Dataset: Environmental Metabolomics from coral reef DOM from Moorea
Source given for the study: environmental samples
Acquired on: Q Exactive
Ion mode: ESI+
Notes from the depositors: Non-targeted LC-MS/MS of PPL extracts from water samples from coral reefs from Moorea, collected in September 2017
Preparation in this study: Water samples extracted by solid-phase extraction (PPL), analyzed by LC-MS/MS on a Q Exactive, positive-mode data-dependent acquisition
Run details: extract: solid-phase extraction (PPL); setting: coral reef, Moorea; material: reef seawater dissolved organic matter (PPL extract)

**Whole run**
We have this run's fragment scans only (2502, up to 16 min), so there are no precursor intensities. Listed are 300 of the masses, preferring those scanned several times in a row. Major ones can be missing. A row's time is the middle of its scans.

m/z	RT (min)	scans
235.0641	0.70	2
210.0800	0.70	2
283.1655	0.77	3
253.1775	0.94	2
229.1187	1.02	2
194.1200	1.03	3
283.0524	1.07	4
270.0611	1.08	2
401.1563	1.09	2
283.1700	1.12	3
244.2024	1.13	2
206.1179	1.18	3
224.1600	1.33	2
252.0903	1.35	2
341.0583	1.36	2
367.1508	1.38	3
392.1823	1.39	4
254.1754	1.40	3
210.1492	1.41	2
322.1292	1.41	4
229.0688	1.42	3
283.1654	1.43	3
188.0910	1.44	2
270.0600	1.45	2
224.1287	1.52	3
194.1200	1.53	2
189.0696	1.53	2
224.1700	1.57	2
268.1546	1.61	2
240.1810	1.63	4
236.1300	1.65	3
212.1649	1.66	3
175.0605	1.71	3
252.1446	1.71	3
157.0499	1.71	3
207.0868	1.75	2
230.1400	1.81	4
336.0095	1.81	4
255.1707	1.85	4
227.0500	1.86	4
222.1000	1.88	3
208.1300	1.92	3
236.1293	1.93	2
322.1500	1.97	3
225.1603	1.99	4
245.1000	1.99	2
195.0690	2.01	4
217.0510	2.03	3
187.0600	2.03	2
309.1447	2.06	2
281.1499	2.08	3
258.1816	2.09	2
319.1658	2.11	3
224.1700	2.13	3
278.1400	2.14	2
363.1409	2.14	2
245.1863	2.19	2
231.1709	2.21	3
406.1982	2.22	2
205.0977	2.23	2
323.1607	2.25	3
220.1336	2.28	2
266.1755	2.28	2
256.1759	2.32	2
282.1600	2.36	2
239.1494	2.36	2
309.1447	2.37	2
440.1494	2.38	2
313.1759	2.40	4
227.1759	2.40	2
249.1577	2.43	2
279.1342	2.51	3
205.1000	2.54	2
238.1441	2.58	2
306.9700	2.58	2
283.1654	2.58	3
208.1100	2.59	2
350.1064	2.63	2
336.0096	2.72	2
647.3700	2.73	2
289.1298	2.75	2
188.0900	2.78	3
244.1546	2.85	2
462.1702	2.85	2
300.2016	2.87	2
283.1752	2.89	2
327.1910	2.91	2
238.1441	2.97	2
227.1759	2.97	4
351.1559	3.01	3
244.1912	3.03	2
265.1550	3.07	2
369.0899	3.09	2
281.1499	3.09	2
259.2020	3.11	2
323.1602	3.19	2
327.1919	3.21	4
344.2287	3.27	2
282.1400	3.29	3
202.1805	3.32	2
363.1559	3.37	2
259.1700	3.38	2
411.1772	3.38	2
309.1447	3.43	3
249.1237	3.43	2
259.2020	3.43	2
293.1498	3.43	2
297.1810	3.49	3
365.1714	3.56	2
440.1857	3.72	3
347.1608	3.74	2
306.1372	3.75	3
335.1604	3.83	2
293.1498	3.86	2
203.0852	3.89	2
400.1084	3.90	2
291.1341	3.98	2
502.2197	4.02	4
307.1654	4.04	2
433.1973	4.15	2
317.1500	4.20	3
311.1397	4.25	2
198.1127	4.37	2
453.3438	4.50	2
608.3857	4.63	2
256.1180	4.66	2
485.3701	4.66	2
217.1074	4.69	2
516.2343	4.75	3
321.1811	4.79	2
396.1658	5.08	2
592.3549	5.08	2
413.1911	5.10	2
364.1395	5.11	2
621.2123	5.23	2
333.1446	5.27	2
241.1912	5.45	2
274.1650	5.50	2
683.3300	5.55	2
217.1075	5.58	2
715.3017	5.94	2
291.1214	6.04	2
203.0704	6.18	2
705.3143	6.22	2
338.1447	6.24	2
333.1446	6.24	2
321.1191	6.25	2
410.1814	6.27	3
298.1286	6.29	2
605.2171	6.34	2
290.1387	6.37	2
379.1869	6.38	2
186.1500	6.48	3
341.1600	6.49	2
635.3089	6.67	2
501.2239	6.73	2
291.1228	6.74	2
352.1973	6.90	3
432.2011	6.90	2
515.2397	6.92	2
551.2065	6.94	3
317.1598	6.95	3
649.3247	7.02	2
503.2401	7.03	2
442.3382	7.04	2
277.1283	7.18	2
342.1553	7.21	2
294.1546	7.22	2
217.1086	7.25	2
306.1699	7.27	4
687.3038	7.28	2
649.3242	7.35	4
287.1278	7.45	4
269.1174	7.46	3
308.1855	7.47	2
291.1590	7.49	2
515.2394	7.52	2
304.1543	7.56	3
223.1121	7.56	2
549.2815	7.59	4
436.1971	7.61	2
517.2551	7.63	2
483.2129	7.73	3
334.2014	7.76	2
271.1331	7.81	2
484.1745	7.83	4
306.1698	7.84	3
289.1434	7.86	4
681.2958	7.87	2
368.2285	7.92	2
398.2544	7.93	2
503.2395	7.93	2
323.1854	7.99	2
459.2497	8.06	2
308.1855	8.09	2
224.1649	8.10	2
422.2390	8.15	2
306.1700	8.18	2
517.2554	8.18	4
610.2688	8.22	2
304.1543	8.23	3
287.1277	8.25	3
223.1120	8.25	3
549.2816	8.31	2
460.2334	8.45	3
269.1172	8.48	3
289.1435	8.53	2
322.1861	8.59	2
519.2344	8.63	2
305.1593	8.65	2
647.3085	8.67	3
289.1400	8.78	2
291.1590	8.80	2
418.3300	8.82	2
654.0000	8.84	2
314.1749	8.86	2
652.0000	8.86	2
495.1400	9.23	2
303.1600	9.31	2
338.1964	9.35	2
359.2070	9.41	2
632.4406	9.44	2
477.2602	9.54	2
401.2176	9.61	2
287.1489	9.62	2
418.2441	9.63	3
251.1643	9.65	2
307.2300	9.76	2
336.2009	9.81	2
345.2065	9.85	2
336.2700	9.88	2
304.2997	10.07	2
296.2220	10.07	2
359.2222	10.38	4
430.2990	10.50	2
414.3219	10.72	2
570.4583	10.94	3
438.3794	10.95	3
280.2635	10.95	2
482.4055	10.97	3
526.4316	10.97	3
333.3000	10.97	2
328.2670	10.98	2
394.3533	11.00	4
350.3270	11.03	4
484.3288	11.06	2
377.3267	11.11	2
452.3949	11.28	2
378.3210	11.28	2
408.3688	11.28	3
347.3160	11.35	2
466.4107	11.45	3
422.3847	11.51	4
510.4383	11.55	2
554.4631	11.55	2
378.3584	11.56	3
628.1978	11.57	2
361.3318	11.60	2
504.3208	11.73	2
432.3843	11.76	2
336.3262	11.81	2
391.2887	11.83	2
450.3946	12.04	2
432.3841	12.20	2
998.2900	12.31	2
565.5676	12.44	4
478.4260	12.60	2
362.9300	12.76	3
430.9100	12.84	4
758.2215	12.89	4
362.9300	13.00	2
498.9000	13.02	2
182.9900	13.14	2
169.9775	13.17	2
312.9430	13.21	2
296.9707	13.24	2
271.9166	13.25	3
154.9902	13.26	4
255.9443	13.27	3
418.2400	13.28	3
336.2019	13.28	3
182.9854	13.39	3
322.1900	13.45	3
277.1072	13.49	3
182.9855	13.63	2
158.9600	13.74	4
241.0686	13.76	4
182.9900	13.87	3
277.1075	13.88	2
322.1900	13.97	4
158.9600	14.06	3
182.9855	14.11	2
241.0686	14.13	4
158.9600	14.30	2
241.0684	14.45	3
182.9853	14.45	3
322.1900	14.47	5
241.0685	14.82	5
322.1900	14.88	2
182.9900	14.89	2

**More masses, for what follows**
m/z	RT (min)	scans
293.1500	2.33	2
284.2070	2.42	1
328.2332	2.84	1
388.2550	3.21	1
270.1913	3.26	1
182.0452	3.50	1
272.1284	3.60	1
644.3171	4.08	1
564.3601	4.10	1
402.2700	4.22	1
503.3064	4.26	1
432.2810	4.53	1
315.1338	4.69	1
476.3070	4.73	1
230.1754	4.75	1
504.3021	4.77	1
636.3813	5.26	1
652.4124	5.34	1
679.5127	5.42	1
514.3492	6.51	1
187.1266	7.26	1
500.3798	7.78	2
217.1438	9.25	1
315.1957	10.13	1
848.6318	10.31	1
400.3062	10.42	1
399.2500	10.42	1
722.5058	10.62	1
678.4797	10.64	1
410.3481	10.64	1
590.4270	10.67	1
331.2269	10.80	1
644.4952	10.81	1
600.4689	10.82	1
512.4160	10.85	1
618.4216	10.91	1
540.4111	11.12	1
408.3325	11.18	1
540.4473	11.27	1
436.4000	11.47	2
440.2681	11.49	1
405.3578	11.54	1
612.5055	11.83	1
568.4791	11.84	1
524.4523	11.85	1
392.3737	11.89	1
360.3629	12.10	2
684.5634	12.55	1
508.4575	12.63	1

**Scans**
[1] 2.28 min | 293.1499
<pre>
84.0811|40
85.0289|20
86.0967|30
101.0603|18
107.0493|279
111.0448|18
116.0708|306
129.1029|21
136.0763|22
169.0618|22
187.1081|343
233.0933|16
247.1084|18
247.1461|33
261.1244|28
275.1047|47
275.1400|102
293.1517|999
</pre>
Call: Tentatively CC(NCc1ccccc1O)C(=O)N1CCCC1C(=O)O or a related isomer (C15H20N2O4, [M+H]+).
Chance of each structure for C15H20N2O4 [M+H]+: 0.16 CC(NCc1ccccc1O)C(=O)N1CCCC1C(=O)O; 0.84 not listed
Peak formulas, by exact mass: 84.0811 C5H10N+; 85.0289 C4H5O2+; 86.0967 C5H12N+; 101.0603 C5H9O2+; 107.0493 C7H7O+; 111.0448 C6H7O2+; 116.0708 C5H10NO2+; 129.1029 C6H13N2O+; 136.0763 C8H10NO+; 169.0618 C7H9N2O3+; 187.1081 C8H15N2O3+; 233.0933 C12H13N2O3+ loss of C3H8O; 247.1084 C13H15N2O3+ loss of C2H6O; 261.1244 C14H17N2O3+ loss of CH4O; 275.1400 C15H19N2O3+ loss of H2O; 293.1517 precursor

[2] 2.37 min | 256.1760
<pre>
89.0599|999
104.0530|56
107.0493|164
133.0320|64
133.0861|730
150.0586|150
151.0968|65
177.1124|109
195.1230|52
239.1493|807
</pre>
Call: Best structure, with high confidence: pentaethylene glycol, OCCOCCOCCOCCOCCO (C10H22O6, [M+NH4]+).
Chance of each structure for C10H22O6 [M+NH4]+: 0.90 pentaethylene glycol, OCCOCCOCCOCCOCCO; 0.10 not listed
Peak formulas, by exact mass: 89.0599 C4H9O2+ (*CCOCCO); 107.0493 C7H7O+; 133.0861 C6H13O3+ (*CCOCCOCCO); 151.0968 C6H15O4+ (*OCCOCCOCCO); 177.1124 C8H17O4+ (*CCOCCOCCOCCO); 195.1230 C8H19O5+ (*OCCOCCOCCOCCO); 239.1493 C10H23O6+ loss of NH3

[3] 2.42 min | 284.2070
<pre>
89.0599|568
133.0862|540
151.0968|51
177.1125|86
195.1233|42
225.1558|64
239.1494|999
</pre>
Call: Tentatively 3,6,9,12,15-Pentaoxaheptadecan-1-ol, CCOCCOCCOCCOCCOCCO (C12H26O6, [M+NH4]+).
Chance of each structure for C12H26O6 [M+NH4]+: 0.54 3,6,9,12,15-Pentaoxaheptadecan-1-ol, CCOCCOCCOCCOCCOCCO; 0.46 not listed
Peak formulas, by exact mass: 89.0599 C4H9O2+; 133.0862 C6H13O3+; 151.0968 C6H15O4+; 195.1233 C8H19O5+ loss of C4H11NO; 239.1494 C10H23O6+ loss of C2H7N

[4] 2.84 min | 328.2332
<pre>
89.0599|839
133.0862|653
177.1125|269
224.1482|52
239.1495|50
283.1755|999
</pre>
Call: Tentatively CCOCCOCCOCCOCCOCCOCCO (C14H30O7, [M+NH4]+). Class: Organooxygen compounds.
Chance of each structure for C14H30O7 [M+NH4]+: 0.62 CCOCCOCCOCCOCCOCCOCCO; 0.38 not listed
Peak formulas, by exact mass: 89.0599 C4H9O2+; 133.0862 C6H13O3+; 177.1125 C8H17O4+; 239.1495 C10H23O6+ loss of C4H11NO; 283.1755 C12H27O7+ loss of C2H7N

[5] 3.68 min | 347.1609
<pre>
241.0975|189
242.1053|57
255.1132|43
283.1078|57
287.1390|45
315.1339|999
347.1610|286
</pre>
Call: Tentatively COc1cc(-c2nc3c(n2O)C(=O)CC(C)(C)C3)cc(OC)c1OC or a related isomer (C18H22N2O5, [M+H]+).
Peak formulas, by exact mass: 241.0975 C14H13N2O2+; 255.1132 C15H15N2O2+ loss of C3H8O3; 283.1078 C16H15N2O3+; 287.1390 C16H19N2O3+ loss of C2H4O2; 315.1339 C17H19N2O4+ loss of CH4O; 347.1610 precursor

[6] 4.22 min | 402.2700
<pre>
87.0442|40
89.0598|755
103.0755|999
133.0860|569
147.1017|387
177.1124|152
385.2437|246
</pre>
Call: Likely COCCOCCOCCOCCOCCOCCOCCOCCO (C17H36O9, [M+NH4]+).
Chance of each structure for C17H36O9 [M+NH4]+: 0.77 COCCOCCOCCOCCOCCOCCOCCOCCO; 0.23 not listed
Peak formulas, by exact mass: 87.0442 C4H7O2+; 89.0598 C4H9O2+; 103.0755 C5H11O2+ (*CCOCCOC); 133.0860 C6H13O3+; 147.1017 C7H15O3+ (*CCOCCOCCOC); 177.1124 C8H17O4+; 385.2437 C17H37O9+ loss of NH3

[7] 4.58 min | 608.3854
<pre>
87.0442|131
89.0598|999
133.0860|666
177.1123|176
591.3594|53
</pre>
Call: Formula C26H54O14, ion [M+NH4]+. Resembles HO-PEG13-OH (OCCOCCOCCOCCOCCOCCOCCOCCOCCOCCOCCOCCOCCO) but not peak for peak; possibly an isomer.
Peak formulas, by exact mass: 87.0442 C4H7O2+; 89.0598 C4H9O2+; 133.0860 C6H13O3+; 177.1123 C8H17O4+

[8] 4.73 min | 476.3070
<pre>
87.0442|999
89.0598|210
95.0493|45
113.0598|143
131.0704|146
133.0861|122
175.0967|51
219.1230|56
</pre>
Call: Likely decaethylene glycol, OCCOCCOCCOCCOCCOCCOCCOCCOCCOCCO (C20H42O11, [M+NH4]+). Class: Organooxygen compounds.
Chance of each structure for C20H42O11 [M+NH4]+: 0.73 decaethylene glycol, OCCOCCOCCOCCOCCOCCOCCOCCOCCOCCO; 0.03 COC(COCCOCCOCCOCCOCCOCCOCCOCCO)OC; 0.24 not listed
Peak formulas, by exact mass: 87.0442 C4H7O2+; 89.0598 C4H9O2+ (*CCOCCO); 95.0493 C6H7O+; 113.0598 C6H9O2+; 131.0704 C6H11O3+; 133.0861 C6H13O3+ (*CCOCCOCCO); 175.0967 C8H15O4+; 219.1230 C10H19O5+

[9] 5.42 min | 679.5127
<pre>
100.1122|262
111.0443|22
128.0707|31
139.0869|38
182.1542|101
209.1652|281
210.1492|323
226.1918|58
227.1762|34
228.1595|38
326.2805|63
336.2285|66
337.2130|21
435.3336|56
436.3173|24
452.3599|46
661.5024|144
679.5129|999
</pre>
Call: Tentatively O=C1CCCCC(=O)NCCCCCCNC(=O)CCCCC(=O)NCCCCCCNC(=O)CCCCC(=O)NCCCCCCN1 or a related isomer (C36H66N6O6, [M+H]+).
Chance of each structure for C36H66N6O6 [M+H]+: 0.35 O=C1CCCCC(=O)NCCCCCCNC(=O)CCCCC(=O)NCCCCCCNC(=O)CCCCC(=O)NCCCCCCN1; 0.65 not listed
Peak formulas, by exact mass: 100.1122 C6H14N+; 111.0443 C6H7O2+; 128.0707 C6H10NO2+; 139.0869 C7H11N2O+; 182.1542 C11H20NO+; 209.1652 C12H21N2O+; 210.1492 C12H20NO2+; 226.1918 C12H24N3O+; 227.1762 C12H23N2O2+; 228.1595 C12H22NO3+; 326.2805 C18H36N3O2+; 336.2285 C18H30N3O3+; 435.3336 C24H43N4O3+; 436.3173 C24H42N3O4+; 452.3599 C24H46N5O3+; 661.5024 C36H65N6O5+ loss of H2O; 679.5129 precursor

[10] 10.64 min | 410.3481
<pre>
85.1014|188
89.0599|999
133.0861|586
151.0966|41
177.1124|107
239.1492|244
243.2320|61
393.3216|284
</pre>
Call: Tentatively 2-[2-[2-[2-(2-undecoxyethoxy)ethoxy]ethoxy]ethoxy]ethanol, CCCCCCCCCCCOCCOCCOCCOCCOCCO or a related isomer (C21H44O6, [M+NH4]+).
Peak formulas, by exact mass: 85.1014 C6H13+; 151.0966 C6H15O4+; 239.1492 C10H23O6+; 393.3216 C21H45O6+ loss of NH3

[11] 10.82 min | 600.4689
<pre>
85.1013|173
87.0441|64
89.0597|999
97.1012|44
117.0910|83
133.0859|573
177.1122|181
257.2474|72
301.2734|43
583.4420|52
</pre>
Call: Tentatively CCCCCCCCCCOCC(C)OCC(C)OCCOCCOCCOCCOCCOCCOCCO or a related isomer (C30H62O10, [M+NH4]+). Class: Organooxygen compounds.
Peak formulas, by exact mass: 85.1013 C6H13+; 87.0441 C4H7O2+; 89.0597 C4H9O2+; 97.1012 C7H13+; 117.0910 C6H13O2+; 133.0859 C6H13O3+; 177.1122 C8H17O4+; 257.2474 C16H33O2+; 301.2734 C18H37O3+; 583.4420 C30H63O10+ loss of NH3

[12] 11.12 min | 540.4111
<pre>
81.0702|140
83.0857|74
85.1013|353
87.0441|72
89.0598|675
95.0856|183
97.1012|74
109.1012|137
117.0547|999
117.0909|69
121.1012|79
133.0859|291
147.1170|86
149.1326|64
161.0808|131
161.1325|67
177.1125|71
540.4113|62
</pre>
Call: Tentatively CCCCCCCCCCCCOCCOCCOCCOCCOCCOCCOCC(=O)OC or a related isomer (C27H54O9, [M+NH4]+).
Peak formulas, by exact mass: 81.0702 C6H9+; 83.0857 C6H11+; 85.1013 C6H13+; 87.0441 C4H7O2+; 89.0598 C4H9O2+; 95.0856 C7H11+; 97.1012 C7H13+; 109.1012 C8H13+; 117.0547 C5H9O3+; 117.0909 C6H13O2+; 121.1012 C9H13+; 133.0859 C6H13O3+; 147.1170 C11H15+; 149.1326 C11H17+; 161.0808 C7H13O4+; 161.1325 C12H17+; 177.1125 C8H17O4+; 540.4113 precursor

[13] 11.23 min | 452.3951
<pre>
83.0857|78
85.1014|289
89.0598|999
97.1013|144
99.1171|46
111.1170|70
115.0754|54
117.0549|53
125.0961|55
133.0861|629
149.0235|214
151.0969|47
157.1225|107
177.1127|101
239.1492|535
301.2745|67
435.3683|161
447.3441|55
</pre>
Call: Tentatively CCCCCCCCCCCCCCOCCOCCOCCOCCOCCO or a related isomer (C24H50O6, [M+NH4]+).
Peak formulas, by exact mass: 83.0857 C6H11+; 85.1014 C6H13+; 97.1013 C7H13+; 99.1171 C7H15+; 111.1170 C8H15+; 115.0754 C6H11O2+; 117.0549 C5H9O3+; 125.0961 C8H13O+; 151.0969 C6H15O4+; 157.1225 C9H17O2+; 239.1492 C10H23O6+; 435.3683 C24H51O6+ loss of NH3

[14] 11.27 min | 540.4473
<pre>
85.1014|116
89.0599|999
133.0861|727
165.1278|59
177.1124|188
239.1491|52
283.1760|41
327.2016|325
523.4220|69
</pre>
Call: Tentatively CCCCCCCCCCCCCCOCCOCCOCCOCCOCCOCCOCCO or a related isomer (C28H58O8, [M+NH4]+).
Peak formulas, by exact mass: 85.1014 C6H13+; 165.1278 C11H17O+; 239.1491 C10H23O6+; 283.1760 C12H27O7+; 327.2016 C14H31O8+; 523.4220 C28H59O8+ loss of NH3

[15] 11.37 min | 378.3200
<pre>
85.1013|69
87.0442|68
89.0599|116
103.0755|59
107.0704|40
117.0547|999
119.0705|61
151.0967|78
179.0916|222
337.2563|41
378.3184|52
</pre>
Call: Tentatively methyl 2-[2-(2-tridecoxyethoxy)ethoxy]acetate, CCCCCCCCCCCCCOCCOCCOCC(=O)OC or a related isomer (C20H40O5, [M+NH4]+).
Peak formulas, by exact mass: 85.1013 C6H13+; 87.0442 C4H7O2+; 103.0755 C5H11O2+; 107.0704 C4H11O3+; 117.0547 C5H9O3+; 119.0705 C5H11O3+; 151.0967 C6H15O4+; 179.0916 C7H15O5+; 378.3184 precursor

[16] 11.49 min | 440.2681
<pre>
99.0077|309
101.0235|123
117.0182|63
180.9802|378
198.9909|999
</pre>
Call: Tentatively Docusate, CCCCC(CC)COC(=O)CC(C(=O)OCC(CC)CCCC)S(=O)(=O)O (C20H38O7S, [M+NH4]+). Class: Fatty Acyls.
Chance of each structure for C20H38O7S [M+NH4]+: 0.65 Docusate, CCCCC(CC)COC(=O)CC(C(=O)OCC(CC)CCCC)S(=O)(=O)O; 0.04 1,4-di(octan-3-yloxy)-1,4-dioxobutane-2-sulfonic acid, CCCCCC(CC)OC(=O)CC(C(=O)OC(CC)CCCCC)S(=O)(=O)O; 0.03 1,4-dioctoxy-1,4-dioxobutane-2-sulfonic acid, CCCCCCCCOC(=O)CC(C(=O)OCCCCCCCC)S(=O)(=O)O; 0.28 not listed
Peak formulas, by exact mass: 99.0077 C4H3O3+; 101.0235 C4H5O3+; 117.0182 C4H5O4+; 180.9802 C4H5O6S+; 198.9909 C4H7O7S+

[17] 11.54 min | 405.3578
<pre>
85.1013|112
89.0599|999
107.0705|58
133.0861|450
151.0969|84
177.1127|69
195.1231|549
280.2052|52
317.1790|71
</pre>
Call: Tentatively 2-[2-[2-(2-pentadecoxyethoxy)ethoxy]ethoxy]ethanol, CCCCCCCCCCCCCCCOCCOCCOCCOCCO or a related isomer (C23H48O5, [M+H]+).
Peak formulas, by exact mass: 85.1013 C6H13+; 107.0705 C4H11O3+; 151.0969 C6H15O4+; 195.1231 C8H19O5+

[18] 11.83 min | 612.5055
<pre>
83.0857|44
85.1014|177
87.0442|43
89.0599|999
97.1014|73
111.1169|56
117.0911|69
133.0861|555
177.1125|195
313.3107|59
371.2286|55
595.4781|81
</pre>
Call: Tentatively CCCCCCCCCCCCCCCCOCCOCCOCCOCCOCCOCCOCCOCCO or a related isomer (C32H66O9, [M+NH4]+).
Peak formulas, by exact mass: 83.0857 C6H11+; 85.1014 C6H13+; 87.0442 C4H7O2+; 97.1014 C7H13+; 111.1169 C8H15+; 117.0911 C6H13O2+; 313.3107 C20H41O2+; 371.2286 C16H35O9+; 595.4781 C32H67O9+ loss of NH3

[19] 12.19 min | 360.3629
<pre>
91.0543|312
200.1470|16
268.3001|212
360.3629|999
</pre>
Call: Cetalkonium, CCCCCCCCCCCCCCCC[N+](C)(C)Cc1ccccc1 or a close isomer (C25H46N, [M]+). Class: Benzene and substituted derivatives.
Peak formulas, by exact mass: 91.0543 C7H7+; 268.3001 C18H38N+ loss of C7H8; 360.3629 precursor

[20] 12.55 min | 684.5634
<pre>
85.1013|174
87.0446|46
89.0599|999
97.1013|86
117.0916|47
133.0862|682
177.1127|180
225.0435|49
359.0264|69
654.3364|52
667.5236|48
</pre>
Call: [M+NH4]+ of C36H74O10; probably CCCCCCCCCCCCCCCCCCOCCOCCOCCOCCOCCOCCOCCOCCOCCO or a near isomer. Class: Organooxygen compounds.
Peak formulas, by exact mass: 85.1013 C6H13+; 87.0446 C4H7O2+; 97.1013 C7H13+; 117.0916 C6H13O2+

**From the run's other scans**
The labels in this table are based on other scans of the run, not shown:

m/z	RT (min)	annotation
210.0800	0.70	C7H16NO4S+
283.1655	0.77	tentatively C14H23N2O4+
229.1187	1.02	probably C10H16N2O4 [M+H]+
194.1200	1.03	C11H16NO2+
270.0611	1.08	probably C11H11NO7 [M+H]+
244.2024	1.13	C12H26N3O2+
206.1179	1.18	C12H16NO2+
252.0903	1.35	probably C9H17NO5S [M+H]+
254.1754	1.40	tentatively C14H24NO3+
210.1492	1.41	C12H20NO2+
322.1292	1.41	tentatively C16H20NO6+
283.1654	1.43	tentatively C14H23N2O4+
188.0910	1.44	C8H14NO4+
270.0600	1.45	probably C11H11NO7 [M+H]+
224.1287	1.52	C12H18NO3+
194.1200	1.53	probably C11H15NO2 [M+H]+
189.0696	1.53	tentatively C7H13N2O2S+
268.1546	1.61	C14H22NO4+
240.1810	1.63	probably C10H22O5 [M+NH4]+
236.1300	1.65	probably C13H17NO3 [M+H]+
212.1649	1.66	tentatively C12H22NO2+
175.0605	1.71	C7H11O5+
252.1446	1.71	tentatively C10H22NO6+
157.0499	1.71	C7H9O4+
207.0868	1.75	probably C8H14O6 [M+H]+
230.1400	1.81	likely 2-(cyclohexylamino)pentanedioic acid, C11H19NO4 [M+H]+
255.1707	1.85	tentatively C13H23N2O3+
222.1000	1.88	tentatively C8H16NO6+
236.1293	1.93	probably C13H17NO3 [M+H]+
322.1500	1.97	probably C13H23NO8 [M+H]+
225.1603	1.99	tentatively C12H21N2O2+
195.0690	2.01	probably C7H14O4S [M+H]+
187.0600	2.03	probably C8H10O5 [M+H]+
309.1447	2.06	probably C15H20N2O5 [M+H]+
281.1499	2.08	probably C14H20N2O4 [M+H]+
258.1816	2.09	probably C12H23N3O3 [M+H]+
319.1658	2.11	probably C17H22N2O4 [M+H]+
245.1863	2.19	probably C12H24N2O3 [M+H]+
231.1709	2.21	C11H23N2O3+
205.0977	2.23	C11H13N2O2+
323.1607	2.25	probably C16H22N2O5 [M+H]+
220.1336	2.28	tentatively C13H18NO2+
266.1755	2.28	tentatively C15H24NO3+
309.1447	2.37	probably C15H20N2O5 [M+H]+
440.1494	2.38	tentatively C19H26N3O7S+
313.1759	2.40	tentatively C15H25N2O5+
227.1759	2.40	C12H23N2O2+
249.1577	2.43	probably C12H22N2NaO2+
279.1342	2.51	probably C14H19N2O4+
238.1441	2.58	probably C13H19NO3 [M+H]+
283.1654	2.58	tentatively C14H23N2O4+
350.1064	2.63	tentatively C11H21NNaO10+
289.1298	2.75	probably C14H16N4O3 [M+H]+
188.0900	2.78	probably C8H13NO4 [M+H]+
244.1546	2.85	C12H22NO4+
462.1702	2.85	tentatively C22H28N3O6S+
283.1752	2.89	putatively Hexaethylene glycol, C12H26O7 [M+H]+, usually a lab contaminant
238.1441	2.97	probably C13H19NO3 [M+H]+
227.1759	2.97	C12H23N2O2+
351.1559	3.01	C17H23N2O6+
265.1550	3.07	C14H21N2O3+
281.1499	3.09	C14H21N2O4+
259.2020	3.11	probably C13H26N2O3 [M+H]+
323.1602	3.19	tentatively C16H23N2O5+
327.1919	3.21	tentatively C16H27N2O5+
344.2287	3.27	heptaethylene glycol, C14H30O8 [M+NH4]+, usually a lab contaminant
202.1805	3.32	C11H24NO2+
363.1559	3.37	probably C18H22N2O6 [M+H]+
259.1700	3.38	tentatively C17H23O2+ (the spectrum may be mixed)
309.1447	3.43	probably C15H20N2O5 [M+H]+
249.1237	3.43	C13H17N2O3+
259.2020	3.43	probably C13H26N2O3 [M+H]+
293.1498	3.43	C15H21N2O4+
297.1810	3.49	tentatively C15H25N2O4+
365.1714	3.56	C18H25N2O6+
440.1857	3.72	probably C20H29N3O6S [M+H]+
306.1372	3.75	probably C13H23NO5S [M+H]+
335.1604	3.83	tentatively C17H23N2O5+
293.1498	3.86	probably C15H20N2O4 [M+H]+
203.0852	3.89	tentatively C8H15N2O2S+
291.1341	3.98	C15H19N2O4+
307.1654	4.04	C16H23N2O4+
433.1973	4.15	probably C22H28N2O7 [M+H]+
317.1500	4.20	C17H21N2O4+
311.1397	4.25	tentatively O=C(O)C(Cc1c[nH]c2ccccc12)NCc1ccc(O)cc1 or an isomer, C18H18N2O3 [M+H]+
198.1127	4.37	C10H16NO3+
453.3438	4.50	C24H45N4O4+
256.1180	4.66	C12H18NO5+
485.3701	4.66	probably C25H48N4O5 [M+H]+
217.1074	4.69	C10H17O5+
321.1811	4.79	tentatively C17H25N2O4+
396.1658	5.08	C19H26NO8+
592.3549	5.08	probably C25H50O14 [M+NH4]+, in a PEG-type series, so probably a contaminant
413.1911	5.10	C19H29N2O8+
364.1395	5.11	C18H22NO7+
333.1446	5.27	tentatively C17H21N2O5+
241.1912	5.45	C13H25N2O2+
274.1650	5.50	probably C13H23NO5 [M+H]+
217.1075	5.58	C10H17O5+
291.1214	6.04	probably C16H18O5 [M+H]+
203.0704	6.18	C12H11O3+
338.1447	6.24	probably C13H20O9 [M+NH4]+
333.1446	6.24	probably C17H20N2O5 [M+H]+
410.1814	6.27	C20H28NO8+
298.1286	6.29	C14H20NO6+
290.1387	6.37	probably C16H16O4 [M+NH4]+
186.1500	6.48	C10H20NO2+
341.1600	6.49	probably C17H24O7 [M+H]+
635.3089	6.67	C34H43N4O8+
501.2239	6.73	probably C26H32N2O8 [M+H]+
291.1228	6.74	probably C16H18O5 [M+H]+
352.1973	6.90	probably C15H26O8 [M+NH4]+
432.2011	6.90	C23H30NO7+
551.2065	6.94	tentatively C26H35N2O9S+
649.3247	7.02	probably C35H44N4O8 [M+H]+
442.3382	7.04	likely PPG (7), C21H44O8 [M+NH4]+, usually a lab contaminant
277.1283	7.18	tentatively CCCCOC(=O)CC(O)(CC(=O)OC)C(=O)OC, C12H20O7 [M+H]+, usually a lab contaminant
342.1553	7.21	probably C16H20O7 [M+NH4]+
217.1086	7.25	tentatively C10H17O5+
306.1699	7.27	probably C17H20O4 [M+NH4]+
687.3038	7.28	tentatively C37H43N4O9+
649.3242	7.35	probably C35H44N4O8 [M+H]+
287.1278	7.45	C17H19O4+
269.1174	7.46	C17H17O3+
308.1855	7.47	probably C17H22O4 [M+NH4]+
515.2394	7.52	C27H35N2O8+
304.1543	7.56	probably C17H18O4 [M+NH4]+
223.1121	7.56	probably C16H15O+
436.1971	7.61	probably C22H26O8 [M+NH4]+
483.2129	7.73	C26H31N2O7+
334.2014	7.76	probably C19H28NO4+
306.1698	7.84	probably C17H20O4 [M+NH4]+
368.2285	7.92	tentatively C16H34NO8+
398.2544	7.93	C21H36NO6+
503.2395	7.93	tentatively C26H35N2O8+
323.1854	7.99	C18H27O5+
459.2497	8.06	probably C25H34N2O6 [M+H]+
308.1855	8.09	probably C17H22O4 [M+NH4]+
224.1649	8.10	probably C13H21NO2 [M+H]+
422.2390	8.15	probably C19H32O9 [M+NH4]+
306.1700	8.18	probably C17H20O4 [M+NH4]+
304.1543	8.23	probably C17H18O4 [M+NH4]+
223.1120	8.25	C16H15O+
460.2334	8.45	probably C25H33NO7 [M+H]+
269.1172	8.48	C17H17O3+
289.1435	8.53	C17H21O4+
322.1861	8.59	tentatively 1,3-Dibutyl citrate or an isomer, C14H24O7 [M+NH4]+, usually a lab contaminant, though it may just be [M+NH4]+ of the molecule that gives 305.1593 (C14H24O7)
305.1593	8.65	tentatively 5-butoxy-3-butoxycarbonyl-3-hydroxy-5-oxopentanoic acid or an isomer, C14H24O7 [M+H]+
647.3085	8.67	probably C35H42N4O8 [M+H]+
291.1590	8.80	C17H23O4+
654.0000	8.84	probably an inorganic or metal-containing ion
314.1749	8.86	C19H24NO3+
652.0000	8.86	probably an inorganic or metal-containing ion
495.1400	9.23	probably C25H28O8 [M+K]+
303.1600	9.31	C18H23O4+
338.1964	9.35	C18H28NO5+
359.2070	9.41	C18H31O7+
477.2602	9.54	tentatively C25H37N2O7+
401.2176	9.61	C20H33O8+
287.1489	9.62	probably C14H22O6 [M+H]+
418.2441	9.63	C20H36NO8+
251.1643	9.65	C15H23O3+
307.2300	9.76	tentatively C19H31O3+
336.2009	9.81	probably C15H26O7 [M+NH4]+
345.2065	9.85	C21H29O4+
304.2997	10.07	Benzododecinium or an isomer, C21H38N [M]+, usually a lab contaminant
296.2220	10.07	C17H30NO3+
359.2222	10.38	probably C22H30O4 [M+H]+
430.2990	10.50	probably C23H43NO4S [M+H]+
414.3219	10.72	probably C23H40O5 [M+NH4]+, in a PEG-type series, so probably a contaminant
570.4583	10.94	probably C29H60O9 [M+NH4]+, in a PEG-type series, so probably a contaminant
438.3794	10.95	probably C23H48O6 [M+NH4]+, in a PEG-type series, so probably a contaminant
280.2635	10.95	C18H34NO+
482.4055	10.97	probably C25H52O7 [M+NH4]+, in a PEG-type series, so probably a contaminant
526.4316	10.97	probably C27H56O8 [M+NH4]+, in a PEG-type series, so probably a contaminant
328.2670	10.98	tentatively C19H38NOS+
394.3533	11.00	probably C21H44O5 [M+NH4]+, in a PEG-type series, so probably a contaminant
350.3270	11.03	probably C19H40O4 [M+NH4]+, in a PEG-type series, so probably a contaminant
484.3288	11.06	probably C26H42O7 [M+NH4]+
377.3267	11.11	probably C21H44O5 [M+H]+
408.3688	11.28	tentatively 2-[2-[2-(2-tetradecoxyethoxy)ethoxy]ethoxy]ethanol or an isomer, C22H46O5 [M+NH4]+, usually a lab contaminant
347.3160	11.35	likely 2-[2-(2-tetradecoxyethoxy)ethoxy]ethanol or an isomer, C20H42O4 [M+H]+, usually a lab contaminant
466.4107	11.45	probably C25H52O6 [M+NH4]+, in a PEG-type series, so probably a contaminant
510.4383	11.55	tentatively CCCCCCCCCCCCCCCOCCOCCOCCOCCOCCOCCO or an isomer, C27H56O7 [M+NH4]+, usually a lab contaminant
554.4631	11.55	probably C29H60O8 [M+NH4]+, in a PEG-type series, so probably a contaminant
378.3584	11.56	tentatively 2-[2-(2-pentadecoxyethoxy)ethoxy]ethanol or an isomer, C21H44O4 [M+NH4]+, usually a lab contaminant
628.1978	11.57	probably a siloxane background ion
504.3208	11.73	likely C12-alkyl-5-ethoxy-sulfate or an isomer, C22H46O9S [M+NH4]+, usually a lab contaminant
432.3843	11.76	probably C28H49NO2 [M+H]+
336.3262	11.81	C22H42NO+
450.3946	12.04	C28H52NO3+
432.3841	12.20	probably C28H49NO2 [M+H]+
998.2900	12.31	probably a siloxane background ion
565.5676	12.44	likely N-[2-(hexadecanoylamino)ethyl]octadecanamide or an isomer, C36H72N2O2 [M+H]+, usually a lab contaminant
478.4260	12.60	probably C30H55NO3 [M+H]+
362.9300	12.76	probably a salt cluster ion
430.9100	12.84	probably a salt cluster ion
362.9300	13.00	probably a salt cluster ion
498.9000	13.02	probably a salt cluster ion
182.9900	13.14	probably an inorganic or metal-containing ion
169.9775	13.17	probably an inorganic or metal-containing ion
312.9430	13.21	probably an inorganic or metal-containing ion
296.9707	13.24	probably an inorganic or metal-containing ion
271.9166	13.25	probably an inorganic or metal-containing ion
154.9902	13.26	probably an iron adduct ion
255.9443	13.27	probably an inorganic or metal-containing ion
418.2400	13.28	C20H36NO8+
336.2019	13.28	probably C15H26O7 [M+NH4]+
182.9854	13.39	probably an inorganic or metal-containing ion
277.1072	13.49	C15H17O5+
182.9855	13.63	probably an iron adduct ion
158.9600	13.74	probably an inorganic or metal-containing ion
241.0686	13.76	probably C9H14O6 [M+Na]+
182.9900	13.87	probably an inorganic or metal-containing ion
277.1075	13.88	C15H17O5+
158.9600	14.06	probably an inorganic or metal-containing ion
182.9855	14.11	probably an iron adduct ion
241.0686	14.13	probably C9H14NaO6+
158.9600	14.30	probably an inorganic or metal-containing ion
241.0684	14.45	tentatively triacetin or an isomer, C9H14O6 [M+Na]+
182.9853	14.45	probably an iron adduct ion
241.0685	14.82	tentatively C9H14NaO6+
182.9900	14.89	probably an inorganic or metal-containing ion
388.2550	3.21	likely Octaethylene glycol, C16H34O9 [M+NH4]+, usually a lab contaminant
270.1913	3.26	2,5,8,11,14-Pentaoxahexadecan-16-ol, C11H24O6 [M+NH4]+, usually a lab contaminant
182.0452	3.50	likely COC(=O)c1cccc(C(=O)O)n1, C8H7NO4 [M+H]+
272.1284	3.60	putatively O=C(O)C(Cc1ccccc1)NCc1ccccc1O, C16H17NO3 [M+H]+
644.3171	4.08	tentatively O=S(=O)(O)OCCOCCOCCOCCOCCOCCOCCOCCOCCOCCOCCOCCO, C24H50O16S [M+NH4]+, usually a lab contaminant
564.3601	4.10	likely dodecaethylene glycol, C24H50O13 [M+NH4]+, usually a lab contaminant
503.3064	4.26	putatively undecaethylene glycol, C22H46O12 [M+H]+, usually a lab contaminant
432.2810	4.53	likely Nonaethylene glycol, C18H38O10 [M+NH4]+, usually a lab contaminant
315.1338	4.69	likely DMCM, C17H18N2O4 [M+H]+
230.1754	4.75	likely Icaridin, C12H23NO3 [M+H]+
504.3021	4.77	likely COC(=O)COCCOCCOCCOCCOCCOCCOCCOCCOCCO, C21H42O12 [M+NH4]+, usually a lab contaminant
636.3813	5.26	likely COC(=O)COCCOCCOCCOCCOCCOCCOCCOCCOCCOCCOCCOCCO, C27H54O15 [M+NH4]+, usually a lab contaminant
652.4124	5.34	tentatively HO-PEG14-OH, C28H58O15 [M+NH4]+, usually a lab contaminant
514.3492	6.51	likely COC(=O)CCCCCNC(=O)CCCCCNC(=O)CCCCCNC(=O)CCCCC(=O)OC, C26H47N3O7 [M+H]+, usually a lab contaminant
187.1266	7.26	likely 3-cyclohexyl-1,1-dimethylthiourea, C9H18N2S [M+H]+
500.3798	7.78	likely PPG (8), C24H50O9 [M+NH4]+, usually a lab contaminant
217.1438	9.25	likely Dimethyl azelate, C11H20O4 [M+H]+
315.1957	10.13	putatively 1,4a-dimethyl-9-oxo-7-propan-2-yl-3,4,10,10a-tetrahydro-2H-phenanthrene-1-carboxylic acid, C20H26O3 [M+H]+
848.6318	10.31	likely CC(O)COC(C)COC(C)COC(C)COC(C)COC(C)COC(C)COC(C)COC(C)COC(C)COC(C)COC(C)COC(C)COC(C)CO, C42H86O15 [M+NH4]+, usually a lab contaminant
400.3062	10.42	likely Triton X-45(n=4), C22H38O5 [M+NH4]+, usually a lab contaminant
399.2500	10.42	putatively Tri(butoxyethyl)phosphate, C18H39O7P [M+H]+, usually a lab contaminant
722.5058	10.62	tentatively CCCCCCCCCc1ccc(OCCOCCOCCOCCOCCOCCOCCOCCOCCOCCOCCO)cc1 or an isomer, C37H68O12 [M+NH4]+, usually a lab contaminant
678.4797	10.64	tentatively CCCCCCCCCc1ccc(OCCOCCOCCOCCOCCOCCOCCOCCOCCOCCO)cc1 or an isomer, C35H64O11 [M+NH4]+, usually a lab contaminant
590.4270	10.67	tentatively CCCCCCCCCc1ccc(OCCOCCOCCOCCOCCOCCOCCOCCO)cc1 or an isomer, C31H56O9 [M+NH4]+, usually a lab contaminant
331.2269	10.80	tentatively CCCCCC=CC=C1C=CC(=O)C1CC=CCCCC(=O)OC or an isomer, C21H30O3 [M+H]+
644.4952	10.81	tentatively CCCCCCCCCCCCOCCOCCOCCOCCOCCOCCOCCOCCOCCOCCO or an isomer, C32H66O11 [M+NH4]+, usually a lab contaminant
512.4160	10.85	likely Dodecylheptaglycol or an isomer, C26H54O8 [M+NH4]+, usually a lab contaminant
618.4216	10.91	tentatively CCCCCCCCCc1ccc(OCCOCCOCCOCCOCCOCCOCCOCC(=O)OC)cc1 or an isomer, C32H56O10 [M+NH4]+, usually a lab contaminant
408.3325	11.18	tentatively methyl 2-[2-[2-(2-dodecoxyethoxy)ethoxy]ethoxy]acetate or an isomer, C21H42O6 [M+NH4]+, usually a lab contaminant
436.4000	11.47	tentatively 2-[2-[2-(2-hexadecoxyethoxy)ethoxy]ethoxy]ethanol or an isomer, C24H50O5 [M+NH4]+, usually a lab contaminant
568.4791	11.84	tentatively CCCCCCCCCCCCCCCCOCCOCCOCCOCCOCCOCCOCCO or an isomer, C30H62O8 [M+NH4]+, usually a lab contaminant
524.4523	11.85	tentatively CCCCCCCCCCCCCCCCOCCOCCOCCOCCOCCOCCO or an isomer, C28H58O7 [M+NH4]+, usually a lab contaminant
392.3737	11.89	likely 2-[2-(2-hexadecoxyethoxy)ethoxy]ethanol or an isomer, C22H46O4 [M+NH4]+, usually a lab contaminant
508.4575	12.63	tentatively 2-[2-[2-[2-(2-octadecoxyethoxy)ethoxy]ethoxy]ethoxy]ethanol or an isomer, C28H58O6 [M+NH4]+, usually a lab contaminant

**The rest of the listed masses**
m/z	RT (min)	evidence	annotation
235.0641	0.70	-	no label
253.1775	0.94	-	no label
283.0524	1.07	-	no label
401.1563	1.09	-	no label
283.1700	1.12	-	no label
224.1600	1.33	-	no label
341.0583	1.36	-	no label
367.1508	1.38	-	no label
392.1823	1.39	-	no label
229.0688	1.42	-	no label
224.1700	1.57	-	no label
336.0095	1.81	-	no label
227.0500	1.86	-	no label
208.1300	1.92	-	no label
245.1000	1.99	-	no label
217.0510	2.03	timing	probably [M+Na]+ of the molecule that gives 195.0690 (C7H14O4S)
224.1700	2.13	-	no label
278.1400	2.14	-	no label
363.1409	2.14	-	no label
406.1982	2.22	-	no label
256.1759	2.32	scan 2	pentaethylene glycol, C10H22O6 [M+NH4]+, usually a lab contaminant
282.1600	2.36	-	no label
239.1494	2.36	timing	probably [M+H]+ of the molecule that gives 256.1759 (pentaethylene glycol), usually a lab contaminant
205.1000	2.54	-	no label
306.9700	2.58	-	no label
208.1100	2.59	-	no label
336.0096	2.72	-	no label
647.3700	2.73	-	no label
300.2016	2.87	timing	probably [M+NH4]+ of the molecule that gives 283.1752 (putatively Hexaethylene glycol), usually a lab contaminant
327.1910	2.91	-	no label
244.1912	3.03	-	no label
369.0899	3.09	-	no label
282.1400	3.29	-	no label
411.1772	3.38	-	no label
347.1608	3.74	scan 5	tentatively COc1cc(-c2nc3c(n2O)C(=O)CC(C)(C)C3)cc(OC)c1OC or an isomer, C18H22N2O5 [M+H]+
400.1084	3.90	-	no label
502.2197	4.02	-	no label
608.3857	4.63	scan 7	tentatively HO-PEG13-OH or an isomer, C26H54O14 [M+NH4]+, usually a lab contaminant
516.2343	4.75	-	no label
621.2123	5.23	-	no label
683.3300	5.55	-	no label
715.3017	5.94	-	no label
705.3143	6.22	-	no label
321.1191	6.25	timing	probably [M+H]+ of the molecule that gives 338.1447 (C13H20O9)
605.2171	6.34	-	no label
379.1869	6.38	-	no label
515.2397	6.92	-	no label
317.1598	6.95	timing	probably [M+H-H2O]+ of the molecule that gives 352.1973 (C15H26O8)
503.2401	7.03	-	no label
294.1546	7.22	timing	probably [M+NH4]+ of the molecule that gives 277.1283 (tentatively CCCCOC(=O)CC(O)(CC(=O)OC)C(=O)OC), usually a lab contaminant
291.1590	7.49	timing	probably [M+H]+ of the molecule that gives 308.1855 (C17H22O4)
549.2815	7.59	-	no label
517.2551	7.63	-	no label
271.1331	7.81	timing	probably [M+H-H2O]+ of the molecule that gives 306.1698 (C17H20O4)
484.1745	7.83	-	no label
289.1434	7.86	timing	probably [M+H]+ of the molecule that gives 306.1698 (C17H20O4)
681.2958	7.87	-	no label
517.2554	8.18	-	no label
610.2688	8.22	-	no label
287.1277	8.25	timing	probably [M+H]+ of the molecule that gives 304.1543 (C17H18O4)
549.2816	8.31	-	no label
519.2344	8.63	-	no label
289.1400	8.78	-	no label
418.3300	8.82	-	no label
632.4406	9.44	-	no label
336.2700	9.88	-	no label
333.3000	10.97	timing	probably [M+H]+ of the molecule that gives 350.3270 (C19H40O4), in a PEG-type series, so probably a contaminant
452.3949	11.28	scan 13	tentatively CCCCCCCCCCCCCCOCCOCCOCCOCCOCCO or an isomer, C24H50O6 [M+NH4]+, usually a lab contaminant
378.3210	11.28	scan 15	tentatively methyl 2-[2-(2-tridecoxyethoxy)ethoxy]acetate or an isomer, C20H40O5 [M+NH4]+, usually a lab contaminant
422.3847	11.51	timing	probably [M+NH4]+ of the molecule that gives 405.3578 (C23H48O5), usually a lab contaminant
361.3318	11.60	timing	probably [M+H]+ of the molecule that gives 378.3584 (tentatively 2-[2-(2-pentadecoxyethoxy)ethoxy]ethanol or an isomer), usually a lab contaminant
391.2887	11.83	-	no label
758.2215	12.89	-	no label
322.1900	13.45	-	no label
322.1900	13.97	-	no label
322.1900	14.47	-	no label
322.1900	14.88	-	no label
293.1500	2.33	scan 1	tentatively CC(NCc1ccccc1O)C(=O)N1CCCC1C(=O)O or an isomer, C15H20N2O4 [M+H]+
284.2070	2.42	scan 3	tentatively 3,6,9,12,15-Pentaoxaheptadecan-1-ol, C12H26O6 [M+NH4]+, usually a lab contaminant
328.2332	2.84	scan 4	tentatively CCOCCOCCOCCOCCOCCOCCO, C14H30O7 [M+NH4]+, usually a lab contaminant
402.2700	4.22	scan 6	likely COCCOCCOCCOCCOCCOCCOCCOCCO, C17H36O9 [M+NH4]+, usually a lab contaminant
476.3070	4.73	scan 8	likely decaethylene glycol, C20H42O11 [M+NH4]+, usually a lab contaminant
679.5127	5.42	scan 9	tentatively O=C1CCCCC(=O)NCCCCCCNC(=O)CCCCC(=O)NCCCCCCNC(=O)CCCCC(=O)NCCCCCCN1 or an isomer, C36H66N6O6 [M+H]+, usually a lab contaminant
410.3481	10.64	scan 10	tentatively 2-[2-[2-[2-(2-undecoxyethoxy)ethoxy]ethoxy]ethoxy]ethanol or an isomer, C21H44O6 [M+NH4]+, usually a lab contaminant
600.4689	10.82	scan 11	tentatively CCCCCCCCCCOCC(C)OCC(C)OCCOCCOCCOCCOCCOCCOCCO or an isomer, C30H62O10 [M+NH4]+, usually a lab contaminant
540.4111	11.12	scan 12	tentatively CCCCCCCCCCCCOCCOCCOCCOCCOCCOCCOCC(=O)OC or an isomer, C27H54O9 [M+NH4]+, usually a lab contaminant
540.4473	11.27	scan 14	tentatively CCCCCCCCCCCCCCOCCOCCOCCOCCOCCOCCOCCO or an isomer, C28H58O8 [M+NH4]+, usually a lab contaminant
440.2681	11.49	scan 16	tentatively Docusate, C20H38O7S [M+NH4]+, usually a lab contaminant
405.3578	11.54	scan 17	tentatively 2-[2-[2-(2-pentadecoxyethoxy)ethoxy]ethoxy]ethanol or an isomer, C23H48O5 [M+H]+, usually a lab contaminant
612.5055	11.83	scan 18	tentatively CCCCCCCCCCCCCCCCOCCOCCOCCOCCOCCOCCOCCOCCO or an isomer, C32H66O9 [M+NH4]+, usually a lab contaminant
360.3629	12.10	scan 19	Cetalkonium or an isomer, C25H46N [M]+, usually a lab contaminant
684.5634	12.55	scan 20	likely CCCCCCCCCCCCCCCCCCOCCOCCOCCOCCOCCOCCOCCOCCOCCO or an isomer, C36H74O10 [M+NH4]+, usually a lab contaminant

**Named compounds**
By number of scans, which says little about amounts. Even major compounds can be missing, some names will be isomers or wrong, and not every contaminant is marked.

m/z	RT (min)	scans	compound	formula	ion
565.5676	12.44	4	likely N-[2-(hexadecanoylamino)ethyl]octadecanamide or an isomer, usually a lab contaminant	C36H72N2O2	[M+H]+
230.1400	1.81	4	likely 2-(cyclohexylamino)pentanedioic acid	C11H19NO4	[M+H]+
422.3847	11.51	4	tentatively 2-[2-[2-(2-pentadecoxyethoxy)ethoxy]ethoxy]ethanol or an isomer, usually a lab contaminant	C23H48O5	probably [M+NH4]+
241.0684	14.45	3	tentatively triacetin or an isomer	C9H14O6	[M+Na]+
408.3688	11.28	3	tentatively 2-[2-[2-(2-tetradecoxyethoxy)ethoxy]ethoxy]ethanol or an isomer, usually a lab contaminant	C22H46O5	[M+NH4]+
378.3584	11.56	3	tentatively 2-[2-(2-pentadecoxyethoxy)ethoxy]ethanol or an isomer, usually a lab contaminant	C21H44O4	[M+NH4]+
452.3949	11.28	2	tentatively CCCCCCCCCCCCCCOCCOCCOCCOCCOCCO or an isomer, usually a lab contaminant	C24H50O6	[M+NH4]+
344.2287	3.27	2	heptaethylene glycol, usually a lab contaminant	C14H30O8	[M+NH4]+
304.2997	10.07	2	Benzododecinium or an isomer, usually a lab contaminant	C21H38N	[M]+
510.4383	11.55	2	tentatively CCCCCCCCCCCCCCCOCCOCCOCCOCCOCCOCCO or an isomer, usually a lab contaminant	C27H56O7	[M+NH4]+
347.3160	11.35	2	likely 2-[2-(2-tetradecoxyethoxy)ethoxy]ethanol or an isomer, usually a lab contaminant	C20H42O4	[M+H]+
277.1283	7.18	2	tentatively CCCCOC(=O)CC(O)(CC(=O)OC)C(=O)OC, usually a lab contaminant	C12H20O7	[M+H]+
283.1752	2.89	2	putatively Hexaethylene glycol, usually a lab contaminant	C12H26O7	[M+H]+
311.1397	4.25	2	tentatively O=C(O)C(Cc1c[nH]c2ccccc12)NCc1ccc(O)cc1 or an isomer	C18H18N2O3	[M+H]+
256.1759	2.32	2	pentaethylene glycol, usually a lab contaminant	C10H22O6	[M+NH4]+
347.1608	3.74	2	tentatively COc1cc(-c2nc3c(n2O)C(=O)CC(C)(C)C3)cc(OC)c1OC or an isomer	C18H22N2O5	[M+H]+
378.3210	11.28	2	tentatively methyl 2-[2-(2-tridecoxyethoxy)ethoxy]acetate or an isomer, usually a lab contaminant	C20H40O5	[M+NH4]+
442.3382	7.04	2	likely PPG (7), usually a lab contaminant	C21H44O8	[M+NH4]+
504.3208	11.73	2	likely C12-alkyl-5-ethoxy-sulfate or an isomer, usually a lab contaminant	C22H46O9S	[M+NH4]+
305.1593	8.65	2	tentatively 5-butoxy-3-butoxycarbonyl-3-hydroxy-5-oxopentanoic acid or an isomer	C14H24O7	[M+H]+
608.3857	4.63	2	tentatively HO-PEG13-OH or an isomer, usually a lab contaminant	C26H54O14	[M+NH4]+
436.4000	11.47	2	tentatively 2-[2-[2-(2-hexadecoxyethoxy)ethoxy]ethoxy]ethanol or an isomer, usually a lab contaminant	C24H50O5	[M+NH4]+
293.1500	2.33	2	tentatively CC(NCc1ccccc1O)C(=O)N1CCCC1C(=O)O or an isomer	C15H20N2O4	[M+H]+
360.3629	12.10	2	Cetalkonium or an isomer, usually a lab contaminant	C25H46N	[M]+
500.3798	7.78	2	likely PPG (8), usually a lab contaminant	C24H50O9	[M+NH4]+
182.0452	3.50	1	likely COC(=O)c1cccc(C(=O)O)n1	C8H7NO4	[M+H]+
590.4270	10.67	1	tentatively CCCCCCCCCc1ccc(OCCOCCOCCOCCOCCOCCOCCOCCO)cc1 or an isomer, usually a lab contaminant	C31H56O9	[M+NH4]+
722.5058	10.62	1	tentatively CCCCCCCCCc1ccc(OCCOCCOCCOCCOCCOCCOCCOCCOCCOCCOCCO)cc1 or an isomer, usually a lab contaminant	C37H68O12	[M+NH4]+
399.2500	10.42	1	putatively Tri(butoxyethyl)phosphate, usually a lab contaminant	C18H39O7P	[M+H]+
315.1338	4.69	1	likely DMCM	C17H18N2O4	[M+H]+
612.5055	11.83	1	tentatively CCCCCCCCCCCCCCCCOCCOCCOCCOCCOCCOCCOCCOCCO or an isomer, usually a lab contaminant	C32H66O9	[M+NH4]+
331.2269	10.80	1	tentatively CCCCCC=CC=C1C=CC(=O)C1CC=CCCCC(=O)OC or an isomer	C21H30O3	[M+H]+
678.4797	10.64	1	tentatively CCCCCCCCCc1ccc(OCCOCCOCCOCCOCCOCCOCCOCCOCCOCCO)cc1 or an isomer, usually a lab contaminant	C35H64O11	[M+NH4]+
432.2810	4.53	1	likely Nonaethylene glycol, usually a lab contaminant	C18H38O10	[M+NH4]+
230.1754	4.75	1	likely Icaridin	C12H23NO3	[M+H]+
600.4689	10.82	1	tentatively CCCCCCCCCCOCC(C)OCC(C)OCCOCCOCCOCCOCCOCCOCCO or an isomer, usually a lab contaminant	C30H62O10	[M+NH4]+
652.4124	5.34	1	tentatively HO-PEG14-OH, usually a lab contaminant	C28H58O15	[M+NH4]+
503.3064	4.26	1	putatively undecaethylene glycol, usually a lab contaminant	C22H46O12	[M+H]+
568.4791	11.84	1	tentatively CCCCCCCCCCCCCCCCOCCOCCOCCOCCOCCOCCOCCO or an isomer, usually a lab contaminant	C30H62O8	[M+NH4]+
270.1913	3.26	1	2,5,8,11,14-Pentaoxahexadecan-16-ol, usually a lab contaminant	C11H24O6	[M+NH4]+
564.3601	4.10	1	likely dodecaethylene glycol, usually a lab contaminant	C24H50O13	[M+NH4]+
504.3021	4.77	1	likely COC(=O)COCCOCCOCCOCCOCCOCCOCCOCCOCCO, usually a lab contaminant	C21H42O12	[M+NH4]+
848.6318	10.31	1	likely CC(O)COC(C)COC(C)COC(C)COC(C)COC(C)COC(C)COC(C)COC(C)COC(C)COC(C)COC(C)COC(C)COC(C)CO, usually a lab contaminant	C42H86O15	[M+NH4]+
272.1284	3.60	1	putatively O=C(O)C(Cc1ccccc1)NCc1ccccc1O	C16H17NO3	[M+H]+
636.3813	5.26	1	likely COC(=O)COCCOCCOCCOCCOCCOCCOCCOCCOCCOCCOCCOCCO, usually a lab contaminant	C27H54O15	[M+NH4]+
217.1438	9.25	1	likely Dimethyl azelate	C11H20O4	[M+H]+
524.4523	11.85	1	tentatively CCCCCCCCCCCCCCCCOCCOCCOCCOCCOCCOCCO or an isomer, usually a lab contaminant	C28H58O7	[M+NH4]+
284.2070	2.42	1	tentatively 3,6,9,12,15-Pentaoxaheptadecan-1-ol, usually a lab contaminant	C12H26O6	[M+NH4]+
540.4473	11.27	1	tentatively CCCCCCCCCCCCCCOCCOCCOCCOCCOCCOCCOCCO or an isomer, usually a lab contaminant	C28H58O8	[M+NH4]+
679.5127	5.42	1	tentatively O=C1CCCCC(=O)NCCCCCCNC(=O)CCCCC(=O)NCCCCCCNC(=O)CCCCC(=O)NCCCCCCN1 or an isomer, usually a lab contaminant	C36H66N6O6	[M+H]+
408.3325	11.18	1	tentatively methyl 2-[2-[2-(2-dodecoxyethoxy)ethoxy]ethoxy]acetate or an isomer, usually a lab contaminant	C21H42O6	[M+NH4]+
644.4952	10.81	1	tentatively CCCCCCCCCCCCOCCOCCOCCOCCOCCOCCOCCOCCOCCOCCO or an isomer, usually a lab contaminant	C32H66O11	[M+NH4]+
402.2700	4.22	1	likely COCCOCCOCCOCCOCCOCCOCCOCCO, usually a lab contaminant	C17H36O9	[M+NH4]+
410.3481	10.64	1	tentatively 2-[2-[2-[2-(2-undecoxyethoxy)ethoxy]ethoxy]ethoxy]ethanol or an isomer, usually a lab contaminant	C21H44O6	[M+NH4]+
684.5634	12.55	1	likely CCCCCCCCCCCCCCCCCCOCCOCCOCCOCCOCCOCCOCCOCCOCCO or an isomer, usually a lab contaminant	C36H74O10	[M+NH4]+
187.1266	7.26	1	likely 3-cyclohexyl-1,1-dimethylthiourea	C9H18N2S	[M+H]+
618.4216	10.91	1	tentatively CCCCCCCCCc1ccc(OCCOCCOCCOCCOCCOCCOCCOCC(=O)OC)cc1 or an isomer, usually a lab contaminant	C32H56O10	[M+NH4]+
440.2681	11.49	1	tentatively Docusate, usually a lab contaminant	C20H38O7S	[M+NH4]+
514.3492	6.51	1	likely COC(=O)CCCCCNC(=O)CCCCCNC(=O)CCCCCNC(=O)CCCCC(=O)OC, usually a lab contaminant	C26H47N3O7	[M+H]+
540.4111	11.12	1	tentatively CCCCCCCCCCCCOCCOCCOCCOCCOCCOCCOCC(=O)OC or an isomer, usually a lab contaminant	C27H54O9	[M+NH4]+
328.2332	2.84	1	tentatively CCOCCOCCOCCOCCOCCOCCO, usually a lab contaminant	C14H30O7	[M+NH4]+
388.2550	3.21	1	likely Octaethylene glycol, usually a lab contaminant	C16H34O9	[M+NH4]+
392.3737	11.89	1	likely 2-[2-(2-hexadecoxyethoxy)ethoxy]ethanol or an isomer, usually a lab contaminant	C22H46O4	[M+NH4]+
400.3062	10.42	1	likely Triton X-45(n=4), usually a lab contaminant	C22H38O5	[M+NH4]+
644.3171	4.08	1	tentatively O=S(=O)(O)OCCOCCOCCOCCOCCOCCOCCOCCOCCOCCOCCOCCO, usually a lab contaminant	C24H50O16S	[M+NH4]+
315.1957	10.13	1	putatively 1,4a-dimethyl-9-oxo-7-propan-2-yl-3,4,10,10a-tetrahydro-2H-phenanthrene-1-carboxylic acid	C20H26O3	[M+H]+
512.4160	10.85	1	likely Dodecylheptaglycol or an isomer, usually a lab contaminant	C26H54O8	[M+NH4]+
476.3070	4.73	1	likely decaethylene glycol, usually a lab contaminant	C20H42O11	[M+NH4]+
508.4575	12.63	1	tentatively 2-[2-[2-[2-(2-octadecoxyethoxy)ethoxy]ethoxy]ethoxy]ethanol or an isomer, usually a lab contaminant	C28H58O6	[M+NH4]+